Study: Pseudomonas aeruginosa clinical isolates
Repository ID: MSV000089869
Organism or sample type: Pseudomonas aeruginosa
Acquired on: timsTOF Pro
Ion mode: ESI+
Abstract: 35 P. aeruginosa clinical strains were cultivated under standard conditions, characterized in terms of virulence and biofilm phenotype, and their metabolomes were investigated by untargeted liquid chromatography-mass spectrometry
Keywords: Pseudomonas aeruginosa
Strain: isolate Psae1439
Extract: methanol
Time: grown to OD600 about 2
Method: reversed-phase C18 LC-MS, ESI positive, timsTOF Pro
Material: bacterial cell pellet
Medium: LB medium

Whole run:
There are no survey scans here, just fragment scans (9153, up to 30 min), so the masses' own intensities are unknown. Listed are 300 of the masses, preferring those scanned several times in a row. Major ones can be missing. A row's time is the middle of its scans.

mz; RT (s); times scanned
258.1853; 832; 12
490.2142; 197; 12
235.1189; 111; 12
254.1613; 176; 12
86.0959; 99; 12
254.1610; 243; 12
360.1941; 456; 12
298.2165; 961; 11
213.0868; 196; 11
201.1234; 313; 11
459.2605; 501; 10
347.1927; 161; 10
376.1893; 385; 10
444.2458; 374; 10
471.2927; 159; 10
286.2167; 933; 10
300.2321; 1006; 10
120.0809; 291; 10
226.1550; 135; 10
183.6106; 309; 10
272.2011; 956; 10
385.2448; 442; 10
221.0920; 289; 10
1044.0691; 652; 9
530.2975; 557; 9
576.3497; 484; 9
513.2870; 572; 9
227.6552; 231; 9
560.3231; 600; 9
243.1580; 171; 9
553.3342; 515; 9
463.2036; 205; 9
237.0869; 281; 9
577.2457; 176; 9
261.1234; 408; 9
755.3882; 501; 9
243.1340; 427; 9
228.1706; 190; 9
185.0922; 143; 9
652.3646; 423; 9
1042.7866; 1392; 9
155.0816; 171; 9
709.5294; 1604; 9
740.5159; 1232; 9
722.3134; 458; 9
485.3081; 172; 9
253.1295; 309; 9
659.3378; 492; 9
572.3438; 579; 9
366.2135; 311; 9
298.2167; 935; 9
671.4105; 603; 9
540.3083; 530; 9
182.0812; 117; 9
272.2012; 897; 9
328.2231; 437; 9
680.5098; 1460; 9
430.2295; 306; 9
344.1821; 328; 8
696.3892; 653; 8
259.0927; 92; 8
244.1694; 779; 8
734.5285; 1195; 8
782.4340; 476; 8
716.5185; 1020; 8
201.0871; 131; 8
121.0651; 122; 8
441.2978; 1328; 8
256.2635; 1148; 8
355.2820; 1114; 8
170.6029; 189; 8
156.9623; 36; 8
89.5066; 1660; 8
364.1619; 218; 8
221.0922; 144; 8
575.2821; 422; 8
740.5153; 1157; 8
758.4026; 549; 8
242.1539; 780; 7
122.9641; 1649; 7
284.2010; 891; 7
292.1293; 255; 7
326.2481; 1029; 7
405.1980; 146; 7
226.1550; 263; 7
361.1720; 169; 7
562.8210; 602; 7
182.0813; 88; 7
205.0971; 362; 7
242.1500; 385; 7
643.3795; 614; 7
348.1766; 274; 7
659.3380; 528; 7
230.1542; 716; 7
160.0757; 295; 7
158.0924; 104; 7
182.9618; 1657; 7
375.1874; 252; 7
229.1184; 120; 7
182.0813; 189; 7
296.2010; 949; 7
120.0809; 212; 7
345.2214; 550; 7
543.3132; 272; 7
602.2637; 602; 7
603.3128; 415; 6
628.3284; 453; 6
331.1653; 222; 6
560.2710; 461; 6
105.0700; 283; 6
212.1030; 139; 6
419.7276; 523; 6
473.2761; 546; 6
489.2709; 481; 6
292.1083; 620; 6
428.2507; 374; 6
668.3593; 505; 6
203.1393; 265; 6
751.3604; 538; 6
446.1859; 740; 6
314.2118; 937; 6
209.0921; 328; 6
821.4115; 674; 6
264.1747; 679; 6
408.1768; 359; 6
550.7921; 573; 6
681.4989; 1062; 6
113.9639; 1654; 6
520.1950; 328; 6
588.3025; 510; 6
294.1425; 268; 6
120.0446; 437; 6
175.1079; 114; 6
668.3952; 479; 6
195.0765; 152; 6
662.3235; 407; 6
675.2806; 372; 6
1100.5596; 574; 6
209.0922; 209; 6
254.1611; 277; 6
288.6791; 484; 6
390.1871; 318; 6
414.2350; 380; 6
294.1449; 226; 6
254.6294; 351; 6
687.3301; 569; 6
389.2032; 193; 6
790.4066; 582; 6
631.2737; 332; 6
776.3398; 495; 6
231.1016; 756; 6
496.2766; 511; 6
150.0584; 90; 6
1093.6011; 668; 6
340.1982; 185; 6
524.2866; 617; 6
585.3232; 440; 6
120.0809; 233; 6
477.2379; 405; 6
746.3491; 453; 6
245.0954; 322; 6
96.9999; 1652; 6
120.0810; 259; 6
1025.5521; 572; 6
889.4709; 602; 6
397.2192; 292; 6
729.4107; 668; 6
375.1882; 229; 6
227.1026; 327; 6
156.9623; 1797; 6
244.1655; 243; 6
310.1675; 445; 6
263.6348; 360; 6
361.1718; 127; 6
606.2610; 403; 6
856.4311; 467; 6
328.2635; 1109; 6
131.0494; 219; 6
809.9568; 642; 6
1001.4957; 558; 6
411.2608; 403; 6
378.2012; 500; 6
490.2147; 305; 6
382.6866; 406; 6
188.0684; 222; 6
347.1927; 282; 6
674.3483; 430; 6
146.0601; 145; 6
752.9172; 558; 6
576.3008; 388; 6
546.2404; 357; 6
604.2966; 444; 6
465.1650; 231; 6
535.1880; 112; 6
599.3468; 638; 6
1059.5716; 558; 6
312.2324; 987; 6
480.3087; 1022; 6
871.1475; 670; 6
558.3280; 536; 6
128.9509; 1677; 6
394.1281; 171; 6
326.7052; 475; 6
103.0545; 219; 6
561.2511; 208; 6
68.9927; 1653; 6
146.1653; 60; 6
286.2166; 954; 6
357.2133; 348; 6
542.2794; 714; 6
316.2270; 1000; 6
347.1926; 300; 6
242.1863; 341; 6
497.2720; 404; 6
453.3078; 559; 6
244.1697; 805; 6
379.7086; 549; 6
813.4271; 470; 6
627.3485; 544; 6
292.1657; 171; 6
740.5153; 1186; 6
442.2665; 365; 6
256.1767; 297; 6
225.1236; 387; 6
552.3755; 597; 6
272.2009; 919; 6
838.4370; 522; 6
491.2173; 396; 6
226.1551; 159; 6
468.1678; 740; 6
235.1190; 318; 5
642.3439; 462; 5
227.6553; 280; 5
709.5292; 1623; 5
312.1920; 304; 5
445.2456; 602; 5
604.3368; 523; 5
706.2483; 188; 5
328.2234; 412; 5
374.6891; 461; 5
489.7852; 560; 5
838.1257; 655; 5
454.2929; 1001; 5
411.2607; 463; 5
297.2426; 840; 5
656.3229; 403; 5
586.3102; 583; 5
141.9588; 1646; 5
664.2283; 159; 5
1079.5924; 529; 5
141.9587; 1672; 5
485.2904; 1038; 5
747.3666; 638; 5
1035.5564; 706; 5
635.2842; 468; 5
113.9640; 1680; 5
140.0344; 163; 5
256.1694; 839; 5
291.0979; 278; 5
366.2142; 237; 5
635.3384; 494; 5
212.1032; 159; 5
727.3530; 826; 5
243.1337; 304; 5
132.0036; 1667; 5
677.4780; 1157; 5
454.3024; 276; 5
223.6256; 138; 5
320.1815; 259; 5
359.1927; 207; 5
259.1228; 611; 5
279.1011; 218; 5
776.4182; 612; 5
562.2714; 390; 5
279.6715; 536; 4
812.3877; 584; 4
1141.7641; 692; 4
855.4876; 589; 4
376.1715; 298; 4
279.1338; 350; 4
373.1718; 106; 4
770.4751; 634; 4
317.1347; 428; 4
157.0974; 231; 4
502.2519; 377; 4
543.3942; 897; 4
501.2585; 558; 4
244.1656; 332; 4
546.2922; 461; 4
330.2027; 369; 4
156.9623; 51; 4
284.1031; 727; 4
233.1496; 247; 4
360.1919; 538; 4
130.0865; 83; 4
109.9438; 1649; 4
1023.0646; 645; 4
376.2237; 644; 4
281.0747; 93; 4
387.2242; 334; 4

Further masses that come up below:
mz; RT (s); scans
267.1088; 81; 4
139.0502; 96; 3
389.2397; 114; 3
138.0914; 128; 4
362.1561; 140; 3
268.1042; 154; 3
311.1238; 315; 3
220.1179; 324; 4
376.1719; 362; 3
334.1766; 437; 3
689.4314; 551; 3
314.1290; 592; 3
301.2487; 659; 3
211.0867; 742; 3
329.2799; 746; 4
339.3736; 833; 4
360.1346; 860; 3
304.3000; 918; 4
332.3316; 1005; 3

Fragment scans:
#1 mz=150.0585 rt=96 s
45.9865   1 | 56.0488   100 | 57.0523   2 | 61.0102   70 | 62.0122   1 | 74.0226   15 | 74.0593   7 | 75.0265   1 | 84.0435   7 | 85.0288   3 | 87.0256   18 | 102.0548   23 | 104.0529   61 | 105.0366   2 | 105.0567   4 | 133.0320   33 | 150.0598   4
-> [M+H]+, C5H11NO2S, CSCCC(N)C(=O)O, Methionine [level 2]. Belongs to Carboxylic acids and derivatives.
Fragment ions:
150.0598 C5H12NO2S+ (precursor)
133.0320 C5H9O2S+ (loss of NH3)
105.0366 C4H9OS+ (loss of CH3NO)
104.0529 C4H10NS+ (loss of CH2O2)
102.0548 C4H8NO2+ (loss of CH4S)
87.0256 C4H7S+ (loss of CH5NO2)
85.0288 C4H5O2+
84.0435 C4H6NO+
74.0593 C3H8NO+ (loss of C2H4OS)
61.0102 C2H5S+ (loss of C3H7NO2)
56.0488 C3H6N+ (loss of C2H6O2S)

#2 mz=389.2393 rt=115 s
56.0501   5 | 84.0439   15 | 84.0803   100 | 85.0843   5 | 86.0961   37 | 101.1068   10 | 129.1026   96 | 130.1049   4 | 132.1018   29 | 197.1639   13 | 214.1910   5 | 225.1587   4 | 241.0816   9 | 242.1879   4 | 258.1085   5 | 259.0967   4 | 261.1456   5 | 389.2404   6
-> Tentatively Lys-Ile-Glu, CCC(C)C(NC(=O)C(N)CCCCN)C(=O)NC(CCC(=O)O)C(=O)O or a related isomer (C17H32N4O6, [M+H]+). (p = 0.51). Likely class: Polypeptides.
Structure candidates for C17H32N4O6 [M+H]+, most likely first:
Lys-Ile-Glu, CCC(C)C(NC(=O)C(N)CCCCN)C(=O)NC(CCC(=O)O)C(=O)O: 29%
Lys-Leu-Glu, CC(C)CC(NC(=O)C(N)CCCCN)C(=O)NC(CCC(=O)O)C(=O)O: 9%
not listed: 62%
Fragment ions:
389.2404 C17H33N4O6+ (precursor)
261.1456 C11H21N2O5+
258.1085 C10H16N3O5+
214.1910 C11H24N3O+
132.1018 C6H14NO2+
129.1026 C6H13N2O+
101.1068 C5H13N2+
86.0961 C5H12N+
84.0803 C5H10N+
84.0439 C4H6NO+
56.0501 C3H6N+

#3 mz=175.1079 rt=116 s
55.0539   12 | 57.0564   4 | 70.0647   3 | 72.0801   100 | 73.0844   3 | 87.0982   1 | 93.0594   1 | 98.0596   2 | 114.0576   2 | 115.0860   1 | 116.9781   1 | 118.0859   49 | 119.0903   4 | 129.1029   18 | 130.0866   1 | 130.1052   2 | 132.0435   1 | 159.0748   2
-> Gly-Val, C7H14N2O3, [M+H]+, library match (level 2). SMILES NCC(=O)NC(C(=O)O)C(C)C. Belongs to Organic acids and derivatives > Carboxylic acids and derivatives.
Fragment ions:
129.1029 C6H13N2O+ (loss of CH2O2)
118.0859 C5H12NO2+ (loss of C2H3NO)
72.0801 C4H10N+ valine immonium
55.0539 C4H7+

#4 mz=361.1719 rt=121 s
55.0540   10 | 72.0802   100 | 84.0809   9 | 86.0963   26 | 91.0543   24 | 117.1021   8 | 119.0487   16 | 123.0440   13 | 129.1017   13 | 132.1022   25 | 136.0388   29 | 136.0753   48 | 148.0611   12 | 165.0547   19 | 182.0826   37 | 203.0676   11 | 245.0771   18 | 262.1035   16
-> Tentatively Val-Asn-Glu, CC(C)C(N)C(=O)NC(CC(N)=O)C(=O)NC(CCC(=O)O)C(=O)O or a related isomer (C14H24N4O7, [M+H]+). (p = 0.52).
Structure candidates for C14H24N4O7 [M+H]+, most likely first:
Val-Asn-Glu, CC(C)C(N)C(=O)NC(CC(N)=O)C(=O)NC(CCC(=O)O)C(=O)O: 42%
not listed: 58%
Fragment ions:
262.1035 C9H16N3O6+ (loss of C5H9NO)
245.0771 C9H13N2O6+
165.0547 C9H9O3+
148.0611 C5H10NO4+
136.0753 C8H10NO+
136.0388 C7H6NO2+
132.1022 C6H14NO2+
129.1017 C6H13N2O+
123.0440 C7H7O2+
119.0487 C8H7O+
117.1021 C5H13N2O+
91.0543 C7H7+
86.0963 C5H12N+
84.0809 C5H10N+
72.0802 C4H10N+
55.0540 C4H7+

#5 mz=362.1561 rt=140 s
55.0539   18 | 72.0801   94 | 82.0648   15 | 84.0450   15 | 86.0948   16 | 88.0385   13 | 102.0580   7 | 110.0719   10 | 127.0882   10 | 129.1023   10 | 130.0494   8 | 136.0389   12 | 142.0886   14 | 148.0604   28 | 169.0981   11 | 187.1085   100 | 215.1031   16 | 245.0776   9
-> Tentatively Asp-Val-Glu, CC(C)C(NC(=O)C(N)CC(=O)O)C(=O)NC(CCC(=O)O)C(=O)O or a related isomer (C14H23N3O8, [M+H]+). (p = 0.52). Likely class: Polypeptides.
Structure candidates for C14H23N3O8 [M+H]+, most likely first:
Asp-Val-Glu, CC(C)C(NC(=O)C(N)CC(=O)O)C(=O)NC(CCC(=O)O)C(=O)O: 42%
Val-Asp-Glu, CC(C)C(N)C(=O)NC(CC(=O)O)C(=O)NC(CCC(=O)O)C(=O)O: 7%
not listed: 51%
Fragment ions:
245.0776 C9H13N2O6+
215.1031 C9H15N2O4+
187.1085 C8H15N2O3+
169.0981 C8H13N2O2+
148.0604 C5H10NO4+
136.0389 C7H6NO2+
130.0494 C5H8NO3+
129.1023 C6H13N2O+
110.0719 C5H8N3+
88.0385 C3H6NO2+
84.0450 C4H6NO+
82.0648 C5H8N+
72.0801 C4H10N+
55.0539 C4H7+

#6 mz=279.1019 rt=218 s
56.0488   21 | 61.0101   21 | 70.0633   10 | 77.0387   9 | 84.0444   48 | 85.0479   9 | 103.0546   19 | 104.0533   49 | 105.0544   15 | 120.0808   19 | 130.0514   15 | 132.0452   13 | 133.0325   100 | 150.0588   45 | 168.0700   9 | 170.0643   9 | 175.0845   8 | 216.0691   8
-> C10H18N2O5S, [M+H]+: gamma-Glutamylmethionine or an isomer (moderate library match). CSCCC(N=C(O)CCC(N)C(=O)O)C(=O)O. Belongs to Organic acids and derivatives > Carboxylic acids and derivatives.
Fragment ions:
216.0691 C9H14NO3S+ (loss of CH5NO2)
170.0643 C8H12NOS+
168.0700 C5H14NO3S+
150.0588 C5H12NO2S+
133.0325 C5H9O2S+
104.0533 C4H10NS+
84.0444 C4H6NO+
61.0101 C2H5S+
56.0488 C3H6N+

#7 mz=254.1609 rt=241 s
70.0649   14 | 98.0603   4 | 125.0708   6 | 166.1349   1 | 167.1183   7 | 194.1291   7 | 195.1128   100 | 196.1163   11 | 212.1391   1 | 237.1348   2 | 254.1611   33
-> Tentatively Verpacamide A, NC(N)=NCCCC1NC(=O)C2CCCN2C1=O or a related isomer (C11H19N5O2, [M+H]+). (p = 0.60). Likely class: Carboxylic acids and derivatives.
Fragment ions:
254.1611 C11H20N5O2+ (precursor)
195.1128 C10H15N2O2+ (loss of CH5N3)
194.1291 C10H16N3O+ (loss of CH4N2O)
167.1183 C9H15N2O+ (loss of C2H5N3O)
125.0708 C6H9N2O+
98.0603 C5H8NO+
70.0649 C4H8N+

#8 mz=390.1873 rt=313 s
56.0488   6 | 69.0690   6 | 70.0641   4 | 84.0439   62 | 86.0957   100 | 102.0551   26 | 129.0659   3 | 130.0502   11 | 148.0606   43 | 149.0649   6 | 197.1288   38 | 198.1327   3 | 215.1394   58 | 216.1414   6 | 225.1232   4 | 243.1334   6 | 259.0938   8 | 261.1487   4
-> Tentatively Glu-Leu-Glu, CC(C)CC(NC(=O)C(N)CCC(=O)O)C(=O)NC(CCC(=O)O)C(=O)O or a related isomer (C16H27N3O8, [M+H]+). (p = 0.63). Likely class: Polypeptides.
Fragment ions:
259.0938 C10H15N2O6+
243.1334 C11H19N2O4+
215.1394 C10H19N2O3+
197.1288 C10H17N2O2+
148.0606 C5H10NO4+
130.0502 C5H8NO3+
102.0551 C4H8NO2+
86.0957 C5H12N+
84.0439 C4H6NO+
69.0690 C5H9+
56.0488 C3H6N+

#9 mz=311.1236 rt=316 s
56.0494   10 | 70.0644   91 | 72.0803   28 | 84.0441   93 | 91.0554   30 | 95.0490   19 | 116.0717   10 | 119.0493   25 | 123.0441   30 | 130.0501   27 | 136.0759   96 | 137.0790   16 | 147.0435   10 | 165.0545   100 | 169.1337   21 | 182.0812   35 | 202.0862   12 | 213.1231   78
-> Best structure, with high confidence: Glutamyltyrosine, NC(CCC(=O)NC(Cc1ccc(O)cc1)C(=O)O)C(=O)O (C14H18N2O6, [M+H]+). (p = 0.92). Likely class: Carboxylic acids and derivatives.
Structure candidates for C14H18N2O6 [M+H]+, most likely first:
Glutamyltyrosine, NC(CCC(=O)NC(Cc1ccc(O)cc1)C(=O)O)C(=O)O: 92%
not listed: 8%
Fragment ions:
213.1231 C10H17N2O3+ (loss of C4H2O3)
202.0862 C12H12NO2+
182.0812 C9H12NO3+
165.0545 C9H9O3+
147.0435 C9H7O2+
136.0759 C8H10NO+ tyrosine immonium
130.0501 C5H8NO3+
123.0441 C7H7O2+
119.0493 C8H7O+
95.0490 C6H7O+
84.0441 C4H6NO+
72.0803 C4H10N+
70.0644 C4H8N+
56.0494 C3H6N+

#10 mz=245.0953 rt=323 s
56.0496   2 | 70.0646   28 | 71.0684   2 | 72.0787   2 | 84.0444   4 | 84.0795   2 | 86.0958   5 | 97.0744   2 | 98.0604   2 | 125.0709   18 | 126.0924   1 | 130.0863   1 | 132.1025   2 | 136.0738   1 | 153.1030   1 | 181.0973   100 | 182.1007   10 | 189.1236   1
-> Tentatively Cyclo(L-Pro-OMet), C[S+]([O-])CCC1NC(=O)C2CCCN2C1=O or a related isomer (C10H16N2O3S, [M+H]+). (p = 0.65). Likely class: Carboxylic acids and derivatives.
Fragment ions:
181.0973 C9H13N2O2+ (loss of CH4OS)
125.0709 C6H9N2O+
86.0958 C5H12N+
84.0444 C4H6NO+
70.0646 C4H8N+

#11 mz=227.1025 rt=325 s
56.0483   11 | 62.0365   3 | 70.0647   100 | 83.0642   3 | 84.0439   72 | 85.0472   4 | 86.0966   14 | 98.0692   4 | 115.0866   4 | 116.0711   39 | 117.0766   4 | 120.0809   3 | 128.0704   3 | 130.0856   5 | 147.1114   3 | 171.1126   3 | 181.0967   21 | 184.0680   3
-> Level 3: C10H14N2O4 | [M+H]+ | PyroGlu-Pro or isomer | O=C1CCC(C(=O)N2CCCC2C(=O)O)N1. Compound class: Organic acids and derivatives / Carboxylic acids and derivatives.
Fragment ions:
181.0967 C9H13N2O2+ (loss of CH2O2)
128.0704 C6H10NO2+ (loss of C4H5NO2)
116.0711 C5H10NO2+
86.0966 C5H12N+
84.0439 C4H6NO+
70.0647 C4H8N+

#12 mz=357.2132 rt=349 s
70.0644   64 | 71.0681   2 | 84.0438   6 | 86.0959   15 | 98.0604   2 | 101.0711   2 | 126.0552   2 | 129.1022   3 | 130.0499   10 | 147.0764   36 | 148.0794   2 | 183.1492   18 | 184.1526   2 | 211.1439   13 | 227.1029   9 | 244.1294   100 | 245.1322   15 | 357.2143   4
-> Tentatively Ile-Pro-Gln, CCC(C)C(N)C(=O)N1CCCC1C(=O)NC(CCC(N)=O)C(=O)O or a related isomer (C16H28N4O5, [M+H]+). (p = 0.53).
Structure candidates for C16H28N4O5 [M+H]+, most likely first:
Ile-Pro-Gln, CCC(C)C(N)C(=O)N1CCCC1C(=O)NC(CCC(N)=O)C(=O)O: 38%
Leu-Pro-Gln, CC(C)CC(N)C(=O)N1CCCC1C(=O)NC(CCC(N)=O)C(=O)O: 20%
not listed: 42%
Fragment ions:
357.2143 C16H29N4O5+ (precursor)
244.1294 C10H18N3O4+
227.1029 C10H15N2O4+
211.1439 C11H19N2O2+
183.1492 C10H19N2O+
147.0764 C5H11N2O3+
130.0499 C5H8NO3+
86.0959 C5H12N+
84.0438 C4H6NO+
70.0644 C4H8N+

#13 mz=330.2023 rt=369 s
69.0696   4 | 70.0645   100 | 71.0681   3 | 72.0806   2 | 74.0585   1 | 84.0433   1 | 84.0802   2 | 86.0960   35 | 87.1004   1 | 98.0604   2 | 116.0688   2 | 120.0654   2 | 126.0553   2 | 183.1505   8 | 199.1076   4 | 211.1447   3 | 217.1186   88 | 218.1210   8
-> Tentatively Ile-Pro-Thr, CCC(C)C(N)C(=O)N1CCCC1C(=O)NC(C(=O)O)C(C)O or a related isomer (C15H27N3O5, [M+H]+). (p = 0.61). Likely class: Carboxylic acids and derivatives.
Fragment ions:
217.1186 C9H17N2O4+
86.0960 C5H12N+
70.0645 C4H8N+

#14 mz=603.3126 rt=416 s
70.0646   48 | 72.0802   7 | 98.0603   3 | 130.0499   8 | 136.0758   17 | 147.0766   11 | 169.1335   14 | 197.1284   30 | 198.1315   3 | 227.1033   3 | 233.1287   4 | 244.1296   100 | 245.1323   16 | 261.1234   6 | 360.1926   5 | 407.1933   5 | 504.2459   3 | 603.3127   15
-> Likely CC(C)C(N)C(=O)N1CCCC1C(=O)NC(Cc1ccc(O)cc1)C(=O)N1CCCC1C(=O)NC(CCC(N)=O)C(=O)O or a close isomer (C29H42N6O8, [M+H]+). (p = 0.79). Likely class: Polypeptides.
Fragment ions:
603.3127 C29H43N6O8+ (precursor)
407.1933 C19H27N4O6+
360.1926 C19H26N3O4+
261.1234 C14H17N2O3+
244.1296 C10H18N3O4+
233.1287 C13H17N2O2+
197.1284 C10H17N2O2+
169.1335 C9H17N2O+
147.0766 C5H11N2O3+
136.0758 C8H10NO+
130.0499 C5H8NO3+
72.0802 C4H10N+
70.0646 C4H8N+

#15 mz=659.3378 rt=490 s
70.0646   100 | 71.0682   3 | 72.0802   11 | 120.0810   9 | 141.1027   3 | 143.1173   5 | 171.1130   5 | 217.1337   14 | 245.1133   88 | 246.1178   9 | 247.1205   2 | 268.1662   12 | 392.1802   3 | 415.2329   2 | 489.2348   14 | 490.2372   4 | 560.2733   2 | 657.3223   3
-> Likely CC(NC(=O)C(N)C(C)C)C(=O)N1CCCC1C(=O)NC(Cc1ccccc1)C(=O)N1CCCC1C(=O)NC(CCC(=O)O)C(=O)O or a close isomer (C32H46N6O9, [M+H]+). (p = 0.73). Likely class: Carboxylic acids and derivatives.
Fragment ions:
489.2348 C24H33N4O7+
268.1662 C13H22N3O3+
245.1133 C10H17N2O5+
217.1337 C13H17N2O+
171.1130 C8H15N2O2+
143.1173 C7H15N2O+
120.0810 C8H10N+
72.0802 C4H10N+
70.0646 C4H8N+

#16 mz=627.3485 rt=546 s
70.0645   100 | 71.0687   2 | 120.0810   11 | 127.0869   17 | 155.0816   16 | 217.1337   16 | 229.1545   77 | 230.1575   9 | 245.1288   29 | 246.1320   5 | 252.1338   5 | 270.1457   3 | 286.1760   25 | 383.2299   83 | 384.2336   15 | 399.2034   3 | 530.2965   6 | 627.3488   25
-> Likely Isoleucine, L-prolyl-phenylalanyl-prolylglycyl-prolyl-, CCC(C)C(NC(=O)C1CCCN1C(=O)CNC(=O)C1CCCN1C(=O)C(Cc1ccccc1)NC(=O)C1CCCN1)C(=O)O or a close isomer (C32H46N6O7, [M+H]+). (p = 0.74). Likely class: Polypeptides.
Fragment ions:
627.3488 C32H47N6O7+ (precursor)
530.2965 C27H40N5O6+ (loss of C5H7NO)
383.2299 C18H31N4O5+
286.1760 C13H24N3O4+
252.1338 C12H18N3O3+
245.1288 C14H17N2O2+
229.1545 C11H21N2O3+
217.1337 C13H17N2O+
155.0816 C7H11N2O2+
127.0869 C6H11N2O+
120.0810 C8H10N+
70.0645 C4H8N+

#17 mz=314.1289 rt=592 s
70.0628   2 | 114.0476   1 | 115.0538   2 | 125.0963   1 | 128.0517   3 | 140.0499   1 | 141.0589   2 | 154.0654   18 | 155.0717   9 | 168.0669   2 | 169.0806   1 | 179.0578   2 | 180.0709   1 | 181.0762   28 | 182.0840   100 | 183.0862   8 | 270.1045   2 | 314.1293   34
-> Tentatively 3-(9H-pyrido[3,4-b]indol-1-ylmethyl)-1,3-dihydroindol-2-one, O=C1Nc2ccccc2C1Cc1nccc2c1[nH]c1ccccc12 (C20H15N3O, [M+H]+). (p = 0.66).
Structure candidates for C20H15N3O [M+H]+, most likely first:
3-(9H-pyrido[3,4-b]indol-1-ylmethyl)-1,3-dihydroindol-2-one, O=C1Nc2ccccc2C1Cc1nccc2c1[nH]c1ccccc12: 66%
not listed: 34%
Fragment ions:
314.1293 C20H16N3O+ (precursor)
182.0840 C12H10N2+•
181.0762 C12H9N2+
154.0654 C11H8N+

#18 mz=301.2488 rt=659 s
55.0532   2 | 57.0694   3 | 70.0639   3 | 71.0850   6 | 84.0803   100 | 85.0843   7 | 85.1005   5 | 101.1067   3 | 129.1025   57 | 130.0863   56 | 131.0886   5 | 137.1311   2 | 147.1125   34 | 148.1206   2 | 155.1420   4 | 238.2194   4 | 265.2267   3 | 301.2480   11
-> Putatively Lys-C10:0 (C16H32N2O3, [M+H]+): C(CCCN)C(NC(=O)CCCCCCCCC)C(=O)O The spectrum does not separate it from C10:0 N-Acyl Lysine (CCCCCCCCCC(=O)NCCCCC(N)C(=O)O).
Fragment ions:
301.2480 C16H33N2O3+ (precursor)
265.2267 C16H29N2O+ (loss of 2 H2O)
147.1125 C6H15N2O2+
130.0863 C6H12NO2+
129.1025 C6H13N2O+
101.1067 C5H13N2+
85.1005 C6H13+
84.0803 C5H10N+
71.0850 C5H11+
57.0694 C4H9+

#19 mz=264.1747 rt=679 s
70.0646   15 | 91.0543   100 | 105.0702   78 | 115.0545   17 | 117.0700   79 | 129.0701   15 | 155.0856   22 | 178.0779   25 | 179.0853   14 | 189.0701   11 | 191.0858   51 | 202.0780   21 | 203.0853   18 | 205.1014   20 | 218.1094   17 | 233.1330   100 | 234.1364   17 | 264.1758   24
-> Nortriptyline, C19H21N, [M+H]+, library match (level 2). SMILES CNCCC=C1c2ccccc2CCc2ccccc21. Belongs to Dibenzocycloheptenes.
Fragment ions:
264.1758 C19H22N+ (precursor)
233.1330 C18H17+ (loss of CH5N)
218.1094 C17H14+•
205.1014 C16H13+ (loss of C3H9N)
191.0858 C15H11+ (loss of C4H11N)
179.0853 C14H11+ (loss of C5H11N)
178.0779 C14H10+•
155.0856 C12H11+
129.0701 C10H9+
117.0700 C9H9+
115.0545 C9H7+
105.0702 C8H9+
91.0543 C7H7+ benzyl/tropylium
70.0646 C4H8N+

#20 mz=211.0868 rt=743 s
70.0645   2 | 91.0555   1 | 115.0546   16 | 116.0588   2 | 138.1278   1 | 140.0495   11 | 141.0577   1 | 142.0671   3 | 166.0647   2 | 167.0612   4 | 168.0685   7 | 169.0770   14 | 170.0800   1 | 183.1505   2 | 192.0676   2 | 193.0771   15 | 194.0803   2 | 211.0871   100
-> Tentatively 1-acetyl beta carboline, CC(=O)c1nccc2c1[nH]c1ccccc12 or a related isomer (C13H10N2O, [M+H]+). (p = 0.58).
Structure candidates for C13H10N2O [M+H]+, most likely first:
1-acetyl beta carboline, CC(=O)c1nccc2c1[nH]c1ccccc12: 47%
1-(1H-perimidin-2-yl)ethanone, CC(=O)C1=Nc2cccc3cccc(c23)N1: 6%
1-(9H-pyrido[3,4-b]indol-4-yl)ethanone, CC(=O)c1cncc2[nH]c3ccccc3c12: 3%
not listed: 44%
Fragment ions:
211.0871 C13H11N2O+ (precursor)
193.0771 C13H9N2+ (loss of H2O)
192.0676 C13H8N2+•
169.0770 C11H9N2+ (loss of C2H2O)
168.0685 C11H8N2+•
167.0612 C11H7N2+ (loss of C2H4O)
166.0647 C12H8N+ (loss of CH3NO)
140.0495 C10H6N+ (loss of C3H5NO)
115.0546 C9H7+ (loss of C4H4N2O)

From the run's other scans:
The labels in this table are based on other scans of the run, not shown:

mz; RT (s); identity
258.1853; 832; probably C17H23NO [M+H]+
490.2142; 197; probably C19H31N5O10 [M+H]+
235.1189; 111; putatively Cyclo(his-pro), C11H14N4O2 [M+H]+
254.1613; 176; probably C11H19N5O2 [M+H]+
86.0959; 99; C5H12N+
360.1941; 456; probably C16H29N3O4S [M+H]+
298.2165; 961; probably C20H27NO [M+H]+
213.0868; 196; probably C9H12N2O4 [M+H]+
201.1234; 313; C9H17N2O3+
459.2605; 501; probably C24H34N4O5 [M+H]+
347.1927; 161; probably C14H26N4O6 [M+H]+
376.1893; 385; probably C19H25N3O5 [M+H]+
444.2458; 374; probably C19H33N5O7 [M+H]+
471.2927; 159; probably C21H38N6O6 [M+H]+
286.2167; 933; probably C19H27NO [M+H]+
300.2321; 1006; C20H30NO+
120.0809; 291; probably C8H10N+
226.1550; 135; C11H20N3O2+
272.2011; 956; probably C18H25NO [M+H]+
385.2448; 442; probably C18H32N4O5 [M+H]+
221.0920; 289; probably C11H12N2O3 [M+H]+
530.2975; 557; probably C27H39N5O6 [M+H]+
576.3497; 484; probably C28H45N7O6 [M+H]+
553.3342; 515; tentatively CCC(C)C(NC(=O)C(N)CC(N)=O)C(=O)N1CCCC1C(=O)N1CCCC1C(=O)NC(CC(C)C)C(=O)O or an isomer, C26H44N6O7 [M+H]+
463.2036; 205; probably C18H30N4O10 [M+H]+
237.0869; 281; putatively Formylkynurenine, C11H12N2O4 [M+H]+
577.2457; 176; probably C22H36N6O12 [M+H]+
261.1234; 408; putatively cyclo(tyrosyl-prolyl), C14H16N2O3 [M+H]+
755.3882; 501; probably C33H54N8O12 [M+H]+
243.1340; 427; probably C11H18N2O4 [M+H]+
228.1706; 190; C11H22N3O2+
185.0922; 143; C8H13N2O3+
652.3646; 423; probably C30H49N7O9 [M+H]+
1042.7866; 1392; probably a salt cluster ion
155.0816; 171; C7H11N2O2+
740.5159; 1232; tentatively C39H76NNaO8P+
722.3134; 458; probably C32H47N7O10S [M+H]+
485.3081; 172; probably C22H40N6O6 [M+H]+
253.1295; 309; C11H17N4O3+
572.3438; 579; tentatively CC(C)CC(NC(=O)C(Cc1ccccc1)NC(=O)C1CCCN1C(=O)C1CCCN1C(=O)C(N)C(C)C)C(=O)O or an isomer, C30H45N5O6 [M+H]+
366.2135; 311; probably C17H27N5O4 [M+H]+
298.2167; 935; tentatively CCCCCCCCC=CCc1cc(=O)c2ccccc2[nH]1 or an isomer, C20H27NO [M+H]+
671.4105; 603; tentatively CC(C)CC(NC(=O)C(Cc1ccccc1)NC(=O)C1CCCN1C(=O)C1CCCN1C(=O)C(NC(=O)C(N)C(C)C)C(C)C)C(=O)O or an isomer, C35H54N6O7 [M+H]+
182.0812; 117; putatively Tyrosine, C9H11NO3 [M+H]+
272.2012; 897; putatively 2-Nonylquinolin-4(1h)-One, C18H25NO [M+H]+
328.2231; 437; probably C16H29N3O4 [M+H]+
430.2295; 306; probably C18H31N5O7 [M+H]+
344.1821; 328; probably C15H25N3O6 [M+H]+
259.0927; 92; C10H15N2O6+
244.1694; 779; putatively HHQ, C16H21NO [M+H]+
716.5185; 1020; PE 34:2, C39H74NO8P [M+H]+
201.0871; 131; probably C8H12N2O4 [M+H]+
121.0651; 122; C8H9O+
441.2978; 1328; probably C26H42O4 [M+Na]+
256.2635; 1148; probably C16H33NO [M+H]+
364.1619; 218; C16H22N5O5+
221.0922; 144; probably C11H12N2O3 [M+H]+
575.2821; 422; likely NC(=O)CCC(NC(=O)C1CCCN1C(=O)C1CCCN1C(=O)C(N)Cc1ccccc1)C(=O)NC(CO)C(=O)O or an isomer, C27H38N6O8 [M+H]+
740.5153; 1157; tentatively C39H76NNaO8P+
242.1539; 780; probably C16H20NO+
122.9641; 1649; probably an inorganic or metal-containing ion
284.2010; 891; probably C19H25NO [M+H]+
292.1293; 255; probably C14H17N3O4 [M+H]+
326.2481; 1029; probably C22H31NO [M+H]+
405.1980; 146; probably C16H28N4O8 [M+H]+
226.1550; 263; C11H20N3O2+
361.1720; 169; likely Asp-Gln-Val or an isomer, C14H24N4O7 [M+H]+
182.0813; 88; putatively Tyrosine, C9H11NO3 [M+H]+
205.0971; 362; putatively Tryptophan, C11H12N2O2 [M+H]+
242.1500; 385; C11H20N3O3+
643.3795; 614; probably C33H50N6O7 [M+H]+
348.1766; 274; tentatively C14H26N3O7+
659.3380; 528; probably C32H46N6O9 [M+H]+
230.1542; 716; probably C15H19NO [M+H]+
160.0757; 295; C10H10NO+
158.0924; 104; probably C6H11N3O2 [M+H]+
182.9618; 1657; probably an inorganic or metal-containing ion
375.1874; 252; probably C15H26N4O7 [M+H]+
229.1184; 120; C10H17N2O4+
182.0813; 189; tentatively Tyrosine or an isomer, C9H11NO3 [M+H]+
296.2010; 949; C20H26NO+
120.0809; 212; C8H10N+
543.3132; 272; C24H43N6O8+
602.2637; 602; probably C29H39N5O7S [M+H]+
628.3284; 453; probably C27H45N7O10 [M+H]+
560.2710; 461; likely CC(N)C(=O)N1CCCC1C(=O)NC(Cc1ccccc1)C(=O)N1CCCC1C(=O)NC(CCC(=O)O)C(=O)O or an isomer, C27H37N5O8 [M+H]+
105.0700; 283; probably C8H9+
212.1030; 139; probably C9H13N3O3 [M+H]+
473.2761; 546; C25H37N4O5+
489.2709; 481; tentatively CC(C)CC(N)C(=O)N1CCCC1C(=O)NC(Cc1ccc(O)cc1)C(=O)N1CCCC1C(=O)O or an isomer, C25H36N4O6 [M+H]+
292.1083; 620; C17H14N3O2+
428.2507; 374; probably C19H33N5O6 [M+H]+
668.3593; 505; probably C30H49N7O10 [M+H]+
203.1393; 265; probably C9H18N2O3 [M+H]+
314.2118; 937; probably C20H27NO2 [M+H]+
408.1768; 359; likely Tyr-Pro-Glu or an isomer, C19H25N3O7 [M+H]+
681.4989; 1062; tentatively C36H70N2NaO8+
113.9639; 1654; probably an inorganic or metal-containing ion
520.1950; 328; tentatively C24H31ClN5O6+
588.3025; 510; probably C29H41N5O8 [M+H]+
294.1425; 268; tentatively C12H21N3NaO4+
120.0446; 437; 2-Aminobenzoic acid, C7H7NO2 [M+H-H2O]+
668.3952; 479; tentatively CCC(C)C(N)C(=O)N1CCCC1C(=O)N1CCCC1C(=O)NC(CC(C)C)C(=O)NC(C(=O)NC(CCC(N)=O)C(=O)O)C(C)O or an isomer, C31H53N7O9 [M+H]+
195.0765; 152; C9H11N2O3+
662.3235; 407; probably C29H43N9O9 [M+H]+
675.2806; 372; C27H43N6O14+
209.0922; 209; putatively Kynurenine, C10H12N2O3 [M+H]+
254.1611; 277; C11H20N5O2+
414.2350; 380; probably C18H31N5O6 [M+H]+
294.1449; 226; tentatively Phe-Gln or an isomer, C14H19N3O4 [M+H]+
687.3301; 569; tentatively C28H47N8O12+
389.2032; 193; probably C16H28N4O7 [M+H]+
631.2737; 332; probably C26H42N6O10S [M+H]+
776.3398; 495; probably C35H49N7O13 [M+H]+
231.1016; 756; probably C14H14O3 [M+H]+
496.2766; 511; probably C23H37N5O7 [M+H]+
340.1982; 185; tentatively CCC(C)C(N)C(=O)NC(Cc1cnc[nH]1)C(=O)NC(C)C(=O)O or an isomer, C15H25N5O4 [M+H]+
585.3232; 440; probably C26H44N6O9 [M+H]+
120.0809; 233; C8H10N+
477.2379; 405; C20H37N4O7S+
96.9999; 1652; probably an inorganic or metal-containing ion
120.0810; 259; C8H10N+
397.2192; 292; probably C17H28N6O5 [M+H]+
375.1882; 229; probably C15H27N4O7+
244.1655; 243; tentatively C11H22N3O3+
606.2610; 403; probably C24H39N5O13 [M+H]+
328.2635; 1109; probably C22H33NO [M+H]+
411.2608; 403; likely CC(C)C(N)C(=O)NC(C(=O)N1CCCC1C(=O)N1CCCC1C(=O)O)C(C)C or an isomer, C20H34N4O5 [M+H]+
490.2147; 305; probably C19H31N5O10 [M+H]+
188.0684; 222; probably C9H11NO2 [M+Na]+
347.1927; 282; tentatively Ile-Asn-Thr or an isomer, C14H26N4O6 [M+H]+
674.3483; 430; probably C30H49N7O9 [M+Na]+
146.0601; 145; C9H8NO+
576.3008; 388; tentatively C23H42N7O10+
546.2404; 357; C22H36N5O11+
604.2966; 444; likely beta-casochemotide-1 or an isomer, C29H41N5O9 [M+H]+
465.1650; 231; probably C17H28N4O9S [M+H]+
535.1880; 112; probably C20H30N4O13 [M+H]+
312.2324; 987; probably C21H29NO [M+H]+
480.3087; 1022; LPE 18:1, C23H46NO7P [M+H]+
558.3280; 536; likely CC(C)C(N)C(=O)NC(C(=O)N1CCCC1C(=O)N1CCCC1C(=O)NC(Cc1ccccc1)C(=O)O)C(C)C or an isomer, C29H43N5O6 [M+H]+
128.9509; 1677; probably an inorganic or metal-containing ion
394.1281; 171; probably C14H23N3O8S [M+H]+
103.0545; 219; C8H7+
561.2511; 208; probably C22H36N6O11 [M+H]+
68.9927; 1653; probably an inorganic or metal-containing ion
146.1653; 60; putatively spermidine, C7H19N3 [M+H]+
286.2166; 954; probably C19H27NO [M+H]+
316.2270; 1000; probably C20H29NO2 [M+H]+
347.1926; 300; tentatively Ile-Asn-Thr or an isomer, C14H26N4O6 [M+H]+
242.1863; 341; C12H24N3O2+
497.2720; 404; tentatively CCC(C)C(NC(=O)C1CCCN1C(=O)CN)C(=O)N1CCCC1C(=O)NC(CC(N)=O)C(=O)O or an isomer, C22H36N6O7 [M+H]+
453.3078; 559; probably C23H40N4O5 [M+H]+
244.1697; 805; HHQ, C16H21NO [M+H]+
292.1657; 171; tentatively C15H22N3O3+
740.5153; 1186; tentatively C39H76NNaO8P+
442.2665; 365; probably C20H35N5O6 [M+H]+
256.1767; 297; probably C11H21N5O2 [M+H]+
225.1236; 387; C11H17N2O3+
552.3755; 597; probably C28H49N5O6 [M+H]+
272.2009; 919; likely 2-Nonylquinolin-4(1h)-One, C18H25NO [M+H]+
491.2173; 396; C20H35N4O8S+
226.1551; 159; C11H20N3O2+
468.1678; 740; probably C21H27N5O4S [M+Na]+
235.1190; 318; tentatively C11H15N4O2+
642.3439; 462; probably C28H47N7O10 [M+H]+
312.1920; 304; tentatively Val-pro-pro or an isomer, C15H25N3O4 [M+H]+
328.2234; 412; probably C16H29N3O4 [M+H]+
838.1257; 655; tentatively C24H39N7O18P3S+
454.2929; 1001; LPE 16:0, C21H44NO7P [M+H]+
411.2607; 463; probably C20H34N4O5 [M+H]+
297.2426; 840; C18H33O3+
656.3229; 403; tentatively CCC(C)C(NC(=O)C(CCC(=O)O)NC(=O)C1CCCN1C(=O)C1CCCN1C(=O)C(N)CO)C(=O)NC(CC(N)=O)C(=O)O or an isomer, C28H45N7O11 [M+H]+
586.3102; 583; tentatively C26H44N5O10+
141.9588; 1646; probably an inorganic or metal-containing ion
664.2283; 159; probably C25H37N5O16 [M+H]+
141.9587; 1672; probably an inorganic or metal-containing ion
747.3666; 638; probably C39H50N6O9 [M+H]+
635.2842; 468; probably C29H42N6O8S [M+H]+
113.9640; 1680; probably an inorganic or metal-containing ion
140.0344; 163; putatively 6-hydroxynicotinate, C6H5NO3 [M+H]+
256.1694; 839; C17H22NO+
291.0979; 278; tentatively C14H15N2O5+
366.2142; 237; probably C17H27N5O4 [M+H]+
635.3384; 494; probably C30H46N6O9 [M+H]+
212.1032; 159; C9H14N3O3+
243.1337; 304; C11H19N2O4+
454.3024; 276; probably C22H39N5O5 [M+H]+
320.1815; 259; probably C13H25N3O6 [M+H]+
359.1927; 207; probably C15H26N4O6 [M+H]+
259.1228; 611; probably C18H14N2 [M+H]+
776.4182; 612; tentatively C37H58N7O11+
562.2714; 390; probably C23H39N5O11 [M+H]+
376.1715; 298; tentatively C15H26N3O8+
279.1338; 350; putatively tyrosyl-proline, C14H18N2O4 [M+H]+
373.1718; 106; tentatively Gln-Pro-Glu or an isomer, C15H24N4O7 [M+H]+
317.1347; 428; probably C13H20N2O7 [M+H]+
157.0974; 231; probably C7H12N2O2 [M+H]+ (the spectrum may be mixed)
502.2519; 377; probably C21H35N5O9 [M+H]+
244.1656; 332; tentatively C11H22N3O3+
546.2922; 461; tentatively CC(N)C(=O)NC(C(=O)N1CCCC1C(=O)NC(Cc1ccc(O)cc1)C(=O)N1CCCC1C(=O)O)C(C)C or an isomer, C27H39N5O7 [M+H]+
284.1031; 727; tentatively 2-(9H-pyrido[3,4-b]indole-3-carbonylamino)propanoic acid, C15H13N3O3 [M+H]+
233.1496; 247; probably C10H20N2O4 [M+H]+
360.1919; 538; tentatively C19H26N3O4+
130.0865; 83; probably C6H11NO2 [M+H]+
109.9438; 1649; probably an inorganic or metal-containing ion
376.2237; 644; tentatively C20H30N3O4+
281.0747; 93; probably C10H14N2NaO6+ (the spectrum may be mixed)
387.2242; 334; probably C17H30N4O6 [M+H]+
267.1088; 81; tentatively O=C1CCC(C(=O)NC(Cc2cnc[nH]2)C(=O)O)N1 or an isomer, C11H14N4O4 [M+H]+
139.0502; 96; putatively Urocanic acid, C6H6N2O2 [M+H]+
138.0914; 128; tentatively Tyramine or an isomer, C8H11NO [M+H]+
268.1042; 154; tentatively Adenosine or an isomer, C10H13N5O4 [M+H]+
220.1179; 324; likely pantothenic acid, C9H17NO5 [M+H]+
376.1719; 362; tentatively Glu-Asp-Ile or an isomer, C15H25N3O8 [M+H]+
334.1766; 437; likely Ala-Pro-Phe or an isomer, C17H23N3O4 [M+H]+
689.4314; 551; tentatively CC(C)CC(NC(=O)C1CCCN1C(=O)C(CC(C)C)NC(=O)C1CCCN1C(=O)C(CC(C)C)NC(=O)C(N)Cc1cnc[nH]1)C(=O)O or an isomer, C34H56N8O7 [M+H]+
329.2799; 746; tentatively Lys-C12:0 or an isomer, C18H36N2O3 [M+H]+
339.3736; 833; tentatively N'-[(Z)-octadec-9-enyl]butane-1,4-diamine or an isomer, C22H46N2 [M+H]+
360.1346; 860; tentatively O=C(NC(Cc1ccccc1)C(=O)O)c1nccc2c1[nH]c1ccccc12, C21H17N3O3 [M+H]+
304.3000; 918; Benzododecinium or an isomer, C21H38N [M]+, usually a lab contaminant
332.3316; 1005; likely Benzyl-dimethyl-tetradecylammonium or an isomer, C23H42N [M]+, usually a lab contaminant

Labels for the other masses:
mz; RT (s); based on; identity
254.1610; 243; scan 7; tentatively Verpacamide A or an isomer, C11H19N5O2 [M+H]+
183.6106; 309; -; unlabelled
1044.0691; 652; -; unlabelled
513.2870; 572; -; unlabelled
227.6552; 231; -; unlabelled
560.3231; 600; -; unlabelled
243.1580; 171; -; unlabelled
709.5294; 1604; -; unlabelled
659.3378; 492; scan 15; likely CC(NC(=O)C(N)C(C)C)C(=O)N1CCCC1C(=O)NC(Cc1ccccc1)C(=O)N1CCCC1C(=O)NC(CCC(=O)O)C(=O)O or an isomer, C32H46N6O9 [M+H]+
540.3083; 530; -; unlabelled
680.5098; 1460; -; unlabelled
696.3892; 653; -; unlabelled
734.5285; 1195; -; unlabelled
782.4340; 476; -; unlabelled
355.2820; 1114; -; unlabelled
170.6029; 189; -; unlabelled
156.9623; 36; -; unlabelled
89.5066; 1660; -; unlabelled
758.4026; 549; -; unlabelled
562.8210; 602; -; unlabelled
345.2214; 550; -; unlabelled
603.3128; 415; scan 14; likely CC(C)C(N)C(=O)N1CCCC1C(=O)NC(Cc1ccc(O)cc1)C(=O)N1CCCC1C(=O)NC(CCC(N)=O)C(=O)O or an isomer, C29H42N6O8 [M+H]+
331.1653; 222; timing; probably [2M+H]+ of the molecule that gives 188.0684 (C9H11NO2)
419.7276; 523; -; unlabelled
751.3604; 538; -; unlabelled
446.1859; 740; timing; probably [M+H]+ of the molecule that gives 468.1678 (C21H27N5O4S)
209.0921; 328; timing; probably [M+H-H2O]+ of the molecule that gives 227.1026 (tentatively PyroGlu-Pro or an isomer)
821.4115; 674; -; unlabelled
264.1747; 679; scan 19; putatively Nortriptyline, C19H21N [M+H]+
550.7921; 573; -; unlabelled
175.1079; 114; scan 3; putatively Gly-Val, C7H14N2O3 [M+H]+
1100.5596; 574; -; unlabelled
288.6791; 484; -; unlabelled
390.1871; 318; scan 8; tentatively Glu-Leu-Glu or an isomer, C16H27N3O8 [M+H]+
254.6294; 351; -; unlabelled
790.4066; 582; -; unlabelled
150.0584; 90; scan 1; putatively Methionine, C5H11NO2S [M+H]+
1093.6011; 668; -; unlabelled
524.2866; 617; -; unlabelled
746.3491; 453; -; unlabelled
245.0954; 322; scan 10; tentatively Cyclo(L-Pro-OMet) or an isomer, C10H16N2O3S [M+H]+
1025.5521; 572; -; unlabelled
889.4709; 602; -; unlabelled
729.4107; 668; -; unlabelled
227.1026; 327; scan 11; tentatively PyroGlu-Pro or an isomer, C10H14N2O4 [M+H]+
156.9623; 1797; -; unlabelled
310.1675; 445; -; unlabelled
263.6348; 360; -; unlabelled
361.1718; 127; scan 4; tentatively Val-Asn-Glu or an isomer, C14H24N4O7 [M+H]+
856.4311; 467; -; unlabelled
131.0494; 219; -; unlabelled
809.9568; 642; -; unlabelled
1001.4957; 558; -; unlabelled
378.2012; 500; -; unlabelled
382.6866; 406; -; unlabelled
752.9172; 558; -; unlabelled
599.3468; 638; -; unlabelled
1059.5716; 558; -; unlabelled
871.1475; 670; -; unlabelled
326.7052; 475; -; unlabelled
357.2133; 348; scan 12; tentatively Ile-Pro-Gln or an isomer, C16H28N4O5 [M+H]+
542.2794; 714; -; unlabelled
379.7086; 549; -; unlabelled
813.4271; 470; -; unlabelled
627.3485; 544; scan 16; likely Isoleucine, L-prolyl-phenylalanyl-prolylglycyl-prolyl- or an isomer, C32H46N6O7 [M+H]+
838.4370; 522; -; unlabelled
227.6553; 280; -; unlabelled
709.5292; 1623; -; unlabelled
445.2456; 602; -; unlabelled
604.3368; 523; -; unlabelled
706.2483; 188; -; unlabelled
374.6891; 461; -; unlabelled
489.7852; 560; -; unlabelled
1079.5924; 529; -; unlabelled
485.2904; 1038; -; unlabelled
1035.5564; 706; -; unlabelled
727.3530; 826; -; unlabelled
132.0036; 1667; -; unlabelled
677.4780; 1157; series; likely an ethoxylated polymer, in a series 44.026 Da apart in neutral mass
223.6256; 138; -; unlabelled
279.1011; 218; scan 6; tentatively gamma-Glutamylmethionine or an isomer, C10H18N2O5S [M+H]+
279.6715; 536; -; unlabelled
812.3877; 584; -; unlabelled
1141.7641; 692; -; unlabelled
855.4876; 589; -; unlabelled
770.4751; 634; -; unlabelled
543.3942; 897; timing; probably [2M+H]+ of the molecule that gives 272.2012 (putatively 2-Nonylquinolin-4(1h)-One)
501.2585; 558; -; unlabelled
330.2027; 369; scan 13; tentatively Ile-Pro-Thr or an isomer, C15H27N3O5 [M+H]+
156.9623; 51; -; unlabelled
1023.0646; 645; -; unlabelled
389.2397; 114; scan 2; tentatively Lys-Ile-Glu or an isomer, C17H32N4O6 [M+H]+
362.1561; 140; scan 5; tentatively Asp-Val-Glu or an isomer, C14H23N3O8 [M+H]+
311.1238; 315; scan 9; Glutamyltyrosine, C14H18N2O6 [M+H]+
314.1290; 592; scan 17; tentatively 3-(9H-pyrido[3,4-b]indol-1-ylmethyl)-1,3-dihydroindol-2-one, C20H15N3O [M+H]+
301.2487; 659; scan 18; putatively Lys-C10:0 or an isomer, C16H32N2O3 [M+H]+
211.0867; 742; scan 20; tentatively 1-acetyl beta carboline or an isomer, C13H10N2O [M+H]+

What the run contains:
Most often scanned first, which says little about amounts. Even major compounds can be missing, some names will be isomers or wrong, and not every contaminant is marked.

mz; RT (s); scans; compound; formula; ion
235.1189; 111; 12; putatively Cyclo(his-pro); C11H14N4O2; [M+H]+
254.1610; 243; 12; tentatively Verpacamide A or an isomer; C11H19N5O2; [M+H]+
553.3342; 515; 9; tentatively CCC(C)C(NC(=O)C(N)CC(N)=O)C(=O)N1CCCC1C(=O)N1CCCC1C(=O)NC(CC(C)C)C(=O)O or an isomer; C26H44N6O7; [M+H]+
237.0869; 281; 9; putatively Formylkynurenine; C11H12N2O4; [M+H]+
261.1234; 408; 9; putatively cyclo(tyrosyl-prolyl); C14H16N2O3; [M+H]+
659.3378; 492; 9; likely CC(NC(=O)C(N)C(C)C)C(=O)N1CCCC1C(=O)NC(Cc1ccccc1)C(=O)N1CCCC1C(=O)NC(CCC(=O)O)C(=O)O or an isomer; C32H46N6O9; [M+H]+
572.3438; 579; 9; tentatively CC(C)CC(NC(=O)C(Cc1ccccc1)NC(=O)C1CCCN1C(=O)C1CCCN1C(=O)C(N)C(C)C)C(=O)O or an isomer; C30H45N5O6; [M+H]+
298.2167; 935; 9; tentatively CCCCCCCCC=CCc1cc(=O)c2ccccc2[nH]1 or an isomer; C20H27NO; [M+H]+
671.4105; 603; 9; tentatively CC(C)CC(NC(=O)C(Cc1ccccc1)NC(=O)C1CCCN1C(=O)C1CCCN1C(=O)C(NC(=O)C(N)C(C)C)C(C)C)C(=O)O or an isomer; C35H54N6O7; [M+H]+
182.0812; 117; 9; putatively Tyrosine; C9H11NO3; [M+H]+
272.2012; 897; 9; putatively 2-Nonylquinolin-4(1h)-One; C18H25NO; [M+H]+
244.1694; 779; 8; putatively HHQ; C16H21NO; [M+H]+
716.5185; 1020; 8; PE 34:2; C39H74NO8P; [M+H]+
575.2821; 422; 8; likely NC(=O)CCC(NC(=O)C1CCCN1C(=O)C1CCCN1C(=O)C(N)Cc1ccccc1)C(=O)NC(CO)C(=O)O or an isomer; C27H38N6O8; [M+H]+
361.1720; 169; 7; likely Asp-Gln-Val or an isomer; C14H24N4O7; [M+H]+
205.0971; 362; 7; putatively Tryptophan; C11H12N2O2; [M+H]+
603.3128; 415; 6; likely CC(C)C(N)C(=O)N1CCCC1C(=O)NC(Cc1ccc(O)cc1)C(=O)N1CCCC1C(=O)NC(CCC(N)=O)C(=O)O or an isomer; C29H42N6O8; [M+H]+
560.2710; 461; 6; likely CC(N)C(=O)N1CCCC1C(=O)NC(Cc1ccccc1)C(=O)N1CCCC1C(=O)NC(CCC(=O)O)C(=O)O or an isomer; C27H37N5O8; [M+H]+
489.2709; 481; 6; tentatively CC(C)CC(N)C(=O)N1CCCC1C(=O)NC(Cc1ccc(O)cc1)C(=O)N1CCCC1C(=O)O or an isomer; C25H36N4O6; [M+H]+
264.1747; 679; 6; putatively Nortriptyline; C19H21N; [M+H]+
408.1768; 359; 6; likely Tyr-Pro-Glu or an isomer; C19H25N3O7; [M+H]+
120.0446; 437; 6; 2-Aminobenzoic acid; C7H7NO2; [M+H-H2O]+
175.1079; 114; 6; putatively Gly-Val; C7H14N2O3; [M+H]+
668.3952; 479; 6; tentatively CCC(C)C(N)C(=O)N1CCCC1C(=O)N1CCCC1C(=O)NC(CC(C)C)C(=O)NC(C(=O)NC(CCC(N)=O)C(=O)O)C(C)O or an isomer; C31H53N7O9; [M+H]+
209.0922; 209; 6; putatively Kynurenine; C10H12N2O3; [M+H]+
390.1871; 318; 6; tentatively Glu-Leu-Glu or an isomer; C16H27N3O8; [M+H]+
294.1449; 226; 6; tentatively Phe-Gln or an isomer; C14H19N3O4; [M+H]+
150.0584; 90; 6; putatively Methionine; C5H11NO2S; [M+H]+
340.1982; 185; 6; tentatively CCC(C)C(N)C(=O)NC(Cc1cnc[nH]1)C(=O)NC(C)C(=O)O or an isomer; C15H25N5O4; [M+H]+
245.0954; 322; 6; tentatively Cyclo(L-Pro-OMet) or an isomer; C10H16N2O3S; [M+H]+
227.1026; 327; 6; tentatively PyroGlu-Pro or an isomer; C10H14N2O4; [M+H]+
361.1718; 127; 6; tentatively Val-Asn-Glu or an isomer; C14H24N4O7; [M+H]+
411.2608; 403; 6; likely CC(C)C(N)C(=O)NC(C(=O)N1CCCC1C(=O)N1CCCC1C(=O)O)C(C)C or an isomer; C20H34N4O5; [M+H]+
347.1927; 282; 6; tentatively Ile-Asn-Thr or an isomer; C14H26N4O6; [M+H]+
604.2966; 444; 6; likely beta-casochemotide-1 or an isomer; C29H41N5O9; [M+H]+
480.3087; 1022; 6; LPE 18:1; C23H46NO7P; [M+H]+
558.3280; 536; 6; likely CC(C)C(N)C(=O)NC(C(=O)N1CCCC1C(=O)N1CCCC1C(=O)NC(Cc1ccccc1)C(=O)O)C(C)C or an isomer; C29H43N5O6; [M+H]+
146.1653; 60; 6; putatively spermidine; C7H19N3; [M+H]+
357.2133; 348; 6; tentatively Ile-Pro-Gln or an isomer; C16H28N4O5; [M+H]+
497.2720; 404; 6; tentatively CCC(C)C(NC(=O)C1CCCN1C(=O)CN)C(=O)N1CCCC1C(=O)NC(CC(N)=O)C(=O)O or an isomer; C22H36N6O7; [M+H]+
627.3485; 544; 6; likely Isoleucine, L-prolyl-phenylalanyl-prolylglycyl-prolyl- or an isomer; C32H46N6O7; [M+H]+
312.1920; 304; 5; tentatively Val-pro-pro or an isomer; C15H25N3O4; [M+H]+
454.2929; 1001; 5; LPE 16:0; C21H44NO7P; [M+H]+
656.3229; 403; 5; tentatively CCC(C)C(NC(=O)C(CCC(=O)O)NC(=O)C1CCCN1C(=O)C1CCCN1C(=O)C(N)CO)C(=O)NC(CC(N)=O)C(=O)O or an isomer; C28H45N7O11; [M+H]+
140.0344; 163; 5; putatively 6-hydroxynicotinate; C6H5NO3; [M+H]+
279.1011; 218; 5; tentatively gamma-Glutamylmethionine or an isomer; C10H18N2O5S; [M+H]+
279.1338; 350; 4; putatively tyrosyl-proline; C14H18N2O4; [M+H]+
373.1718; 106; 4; tentatively Gln-Pro-Glu or an isomer; C15H24N4O7; [M+H]+
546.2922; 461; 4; tentatively CC(N)C(=O)NC(C(=O)N1CCCC1C(=O)NC(Cc1ccc(O)cc1)C(=O)N1CCCC1C(=O)O)C(C)C or an isomer; C27H39N5O7; [M+H]+
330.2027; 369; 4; tentatively Ile-Pro-Thr or an isomer; C15H27N3O5; [M+H]+
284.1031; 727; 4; tentatively 2-(9H-pyrido[3,4-b]indole-3-carbonylamino)propanoic acid; C15H13N3O3; [M+H]+
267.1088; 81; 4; tentatively O=C1CCC(C(=O)NC(Cc2cnc[nH]2)C(=O)O)N1 or an isomer; C11H14N4O4; [M+H]+
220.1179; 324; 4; likely pantothenic acid; C9H17NO5; [M+H]+
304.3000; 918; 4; Benzododecinium or an isomer, usually a lab contaminant; C21H38N; [M]+
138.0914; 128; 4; tentatively Tyramine or an isomer; C8H11NO; [M+H]+
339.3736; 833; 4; tentatively N'-[(Z)-octadec-9-enyl]butane-1,4-diamine or an isomer; C22H46N2; [M+H]+
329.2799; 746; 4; tentatively Lys-C12:0 or an isomer; C18H36N2O3; [M+H]+
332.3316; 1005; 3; likely Benzyl-dimethyl-tetradecylammonium or an isomer, usually a lab contaminant; C23H42N; [M]+
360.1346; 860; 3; tentatively O=C(NC(Cc1ccccc1)C(=O)O)c1nccc2c1[nH]c1ccccc12; C21H17N3O3; [M+H]+
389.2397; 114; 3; tentatively Lys-Ile-Glu or an isomer; C17H32N4O6; [M+H]+
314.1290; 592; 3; tentatively 3-(9H-pyrido[3,4-b]indol-1-ylmethyl)-1,3-dihydroindol-2-one; C20H15N3O; [M+H]+
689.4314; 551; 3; tentatively CC(C)CC(NC(=O)C1CCCN1C(=O)C(CC(C)C)NC(=O)C1CCCN1C(=O)C(CC(C)C)NC(=O)C(N)Cc1cnc[nH]1)C(=O)O or an isomer; C34H56N8O7; [M+H]+
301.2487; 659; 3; putatively Lys-C10:0 or an isomer; C16H32N2O3; [M+H]+
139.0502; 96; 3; putatively Urocanic acid; C6H6N2O2; [M+H]+
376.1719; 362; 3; tentatively Glu-Asp-Ile or an isomer; C15H25N3O8; [M+H]+
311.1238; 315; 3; Glutamyltyrosine; C14H18N2O6; [M+H]+
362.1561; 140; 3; tentatively Asp-Val-Glu or an isomer; C14H23N3O8; [M+H]+
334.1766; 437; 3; likely Ala-Pro-Phe or an isomer; C17H23N3O4; [M+H]+
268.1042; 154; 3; tentatively Adenosine or an isomer; C10H13N5O4; [M+H]+
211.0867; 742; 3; tentatively 1-acetyl beta carboline or an isomer; C13H10N2O; [M+H]+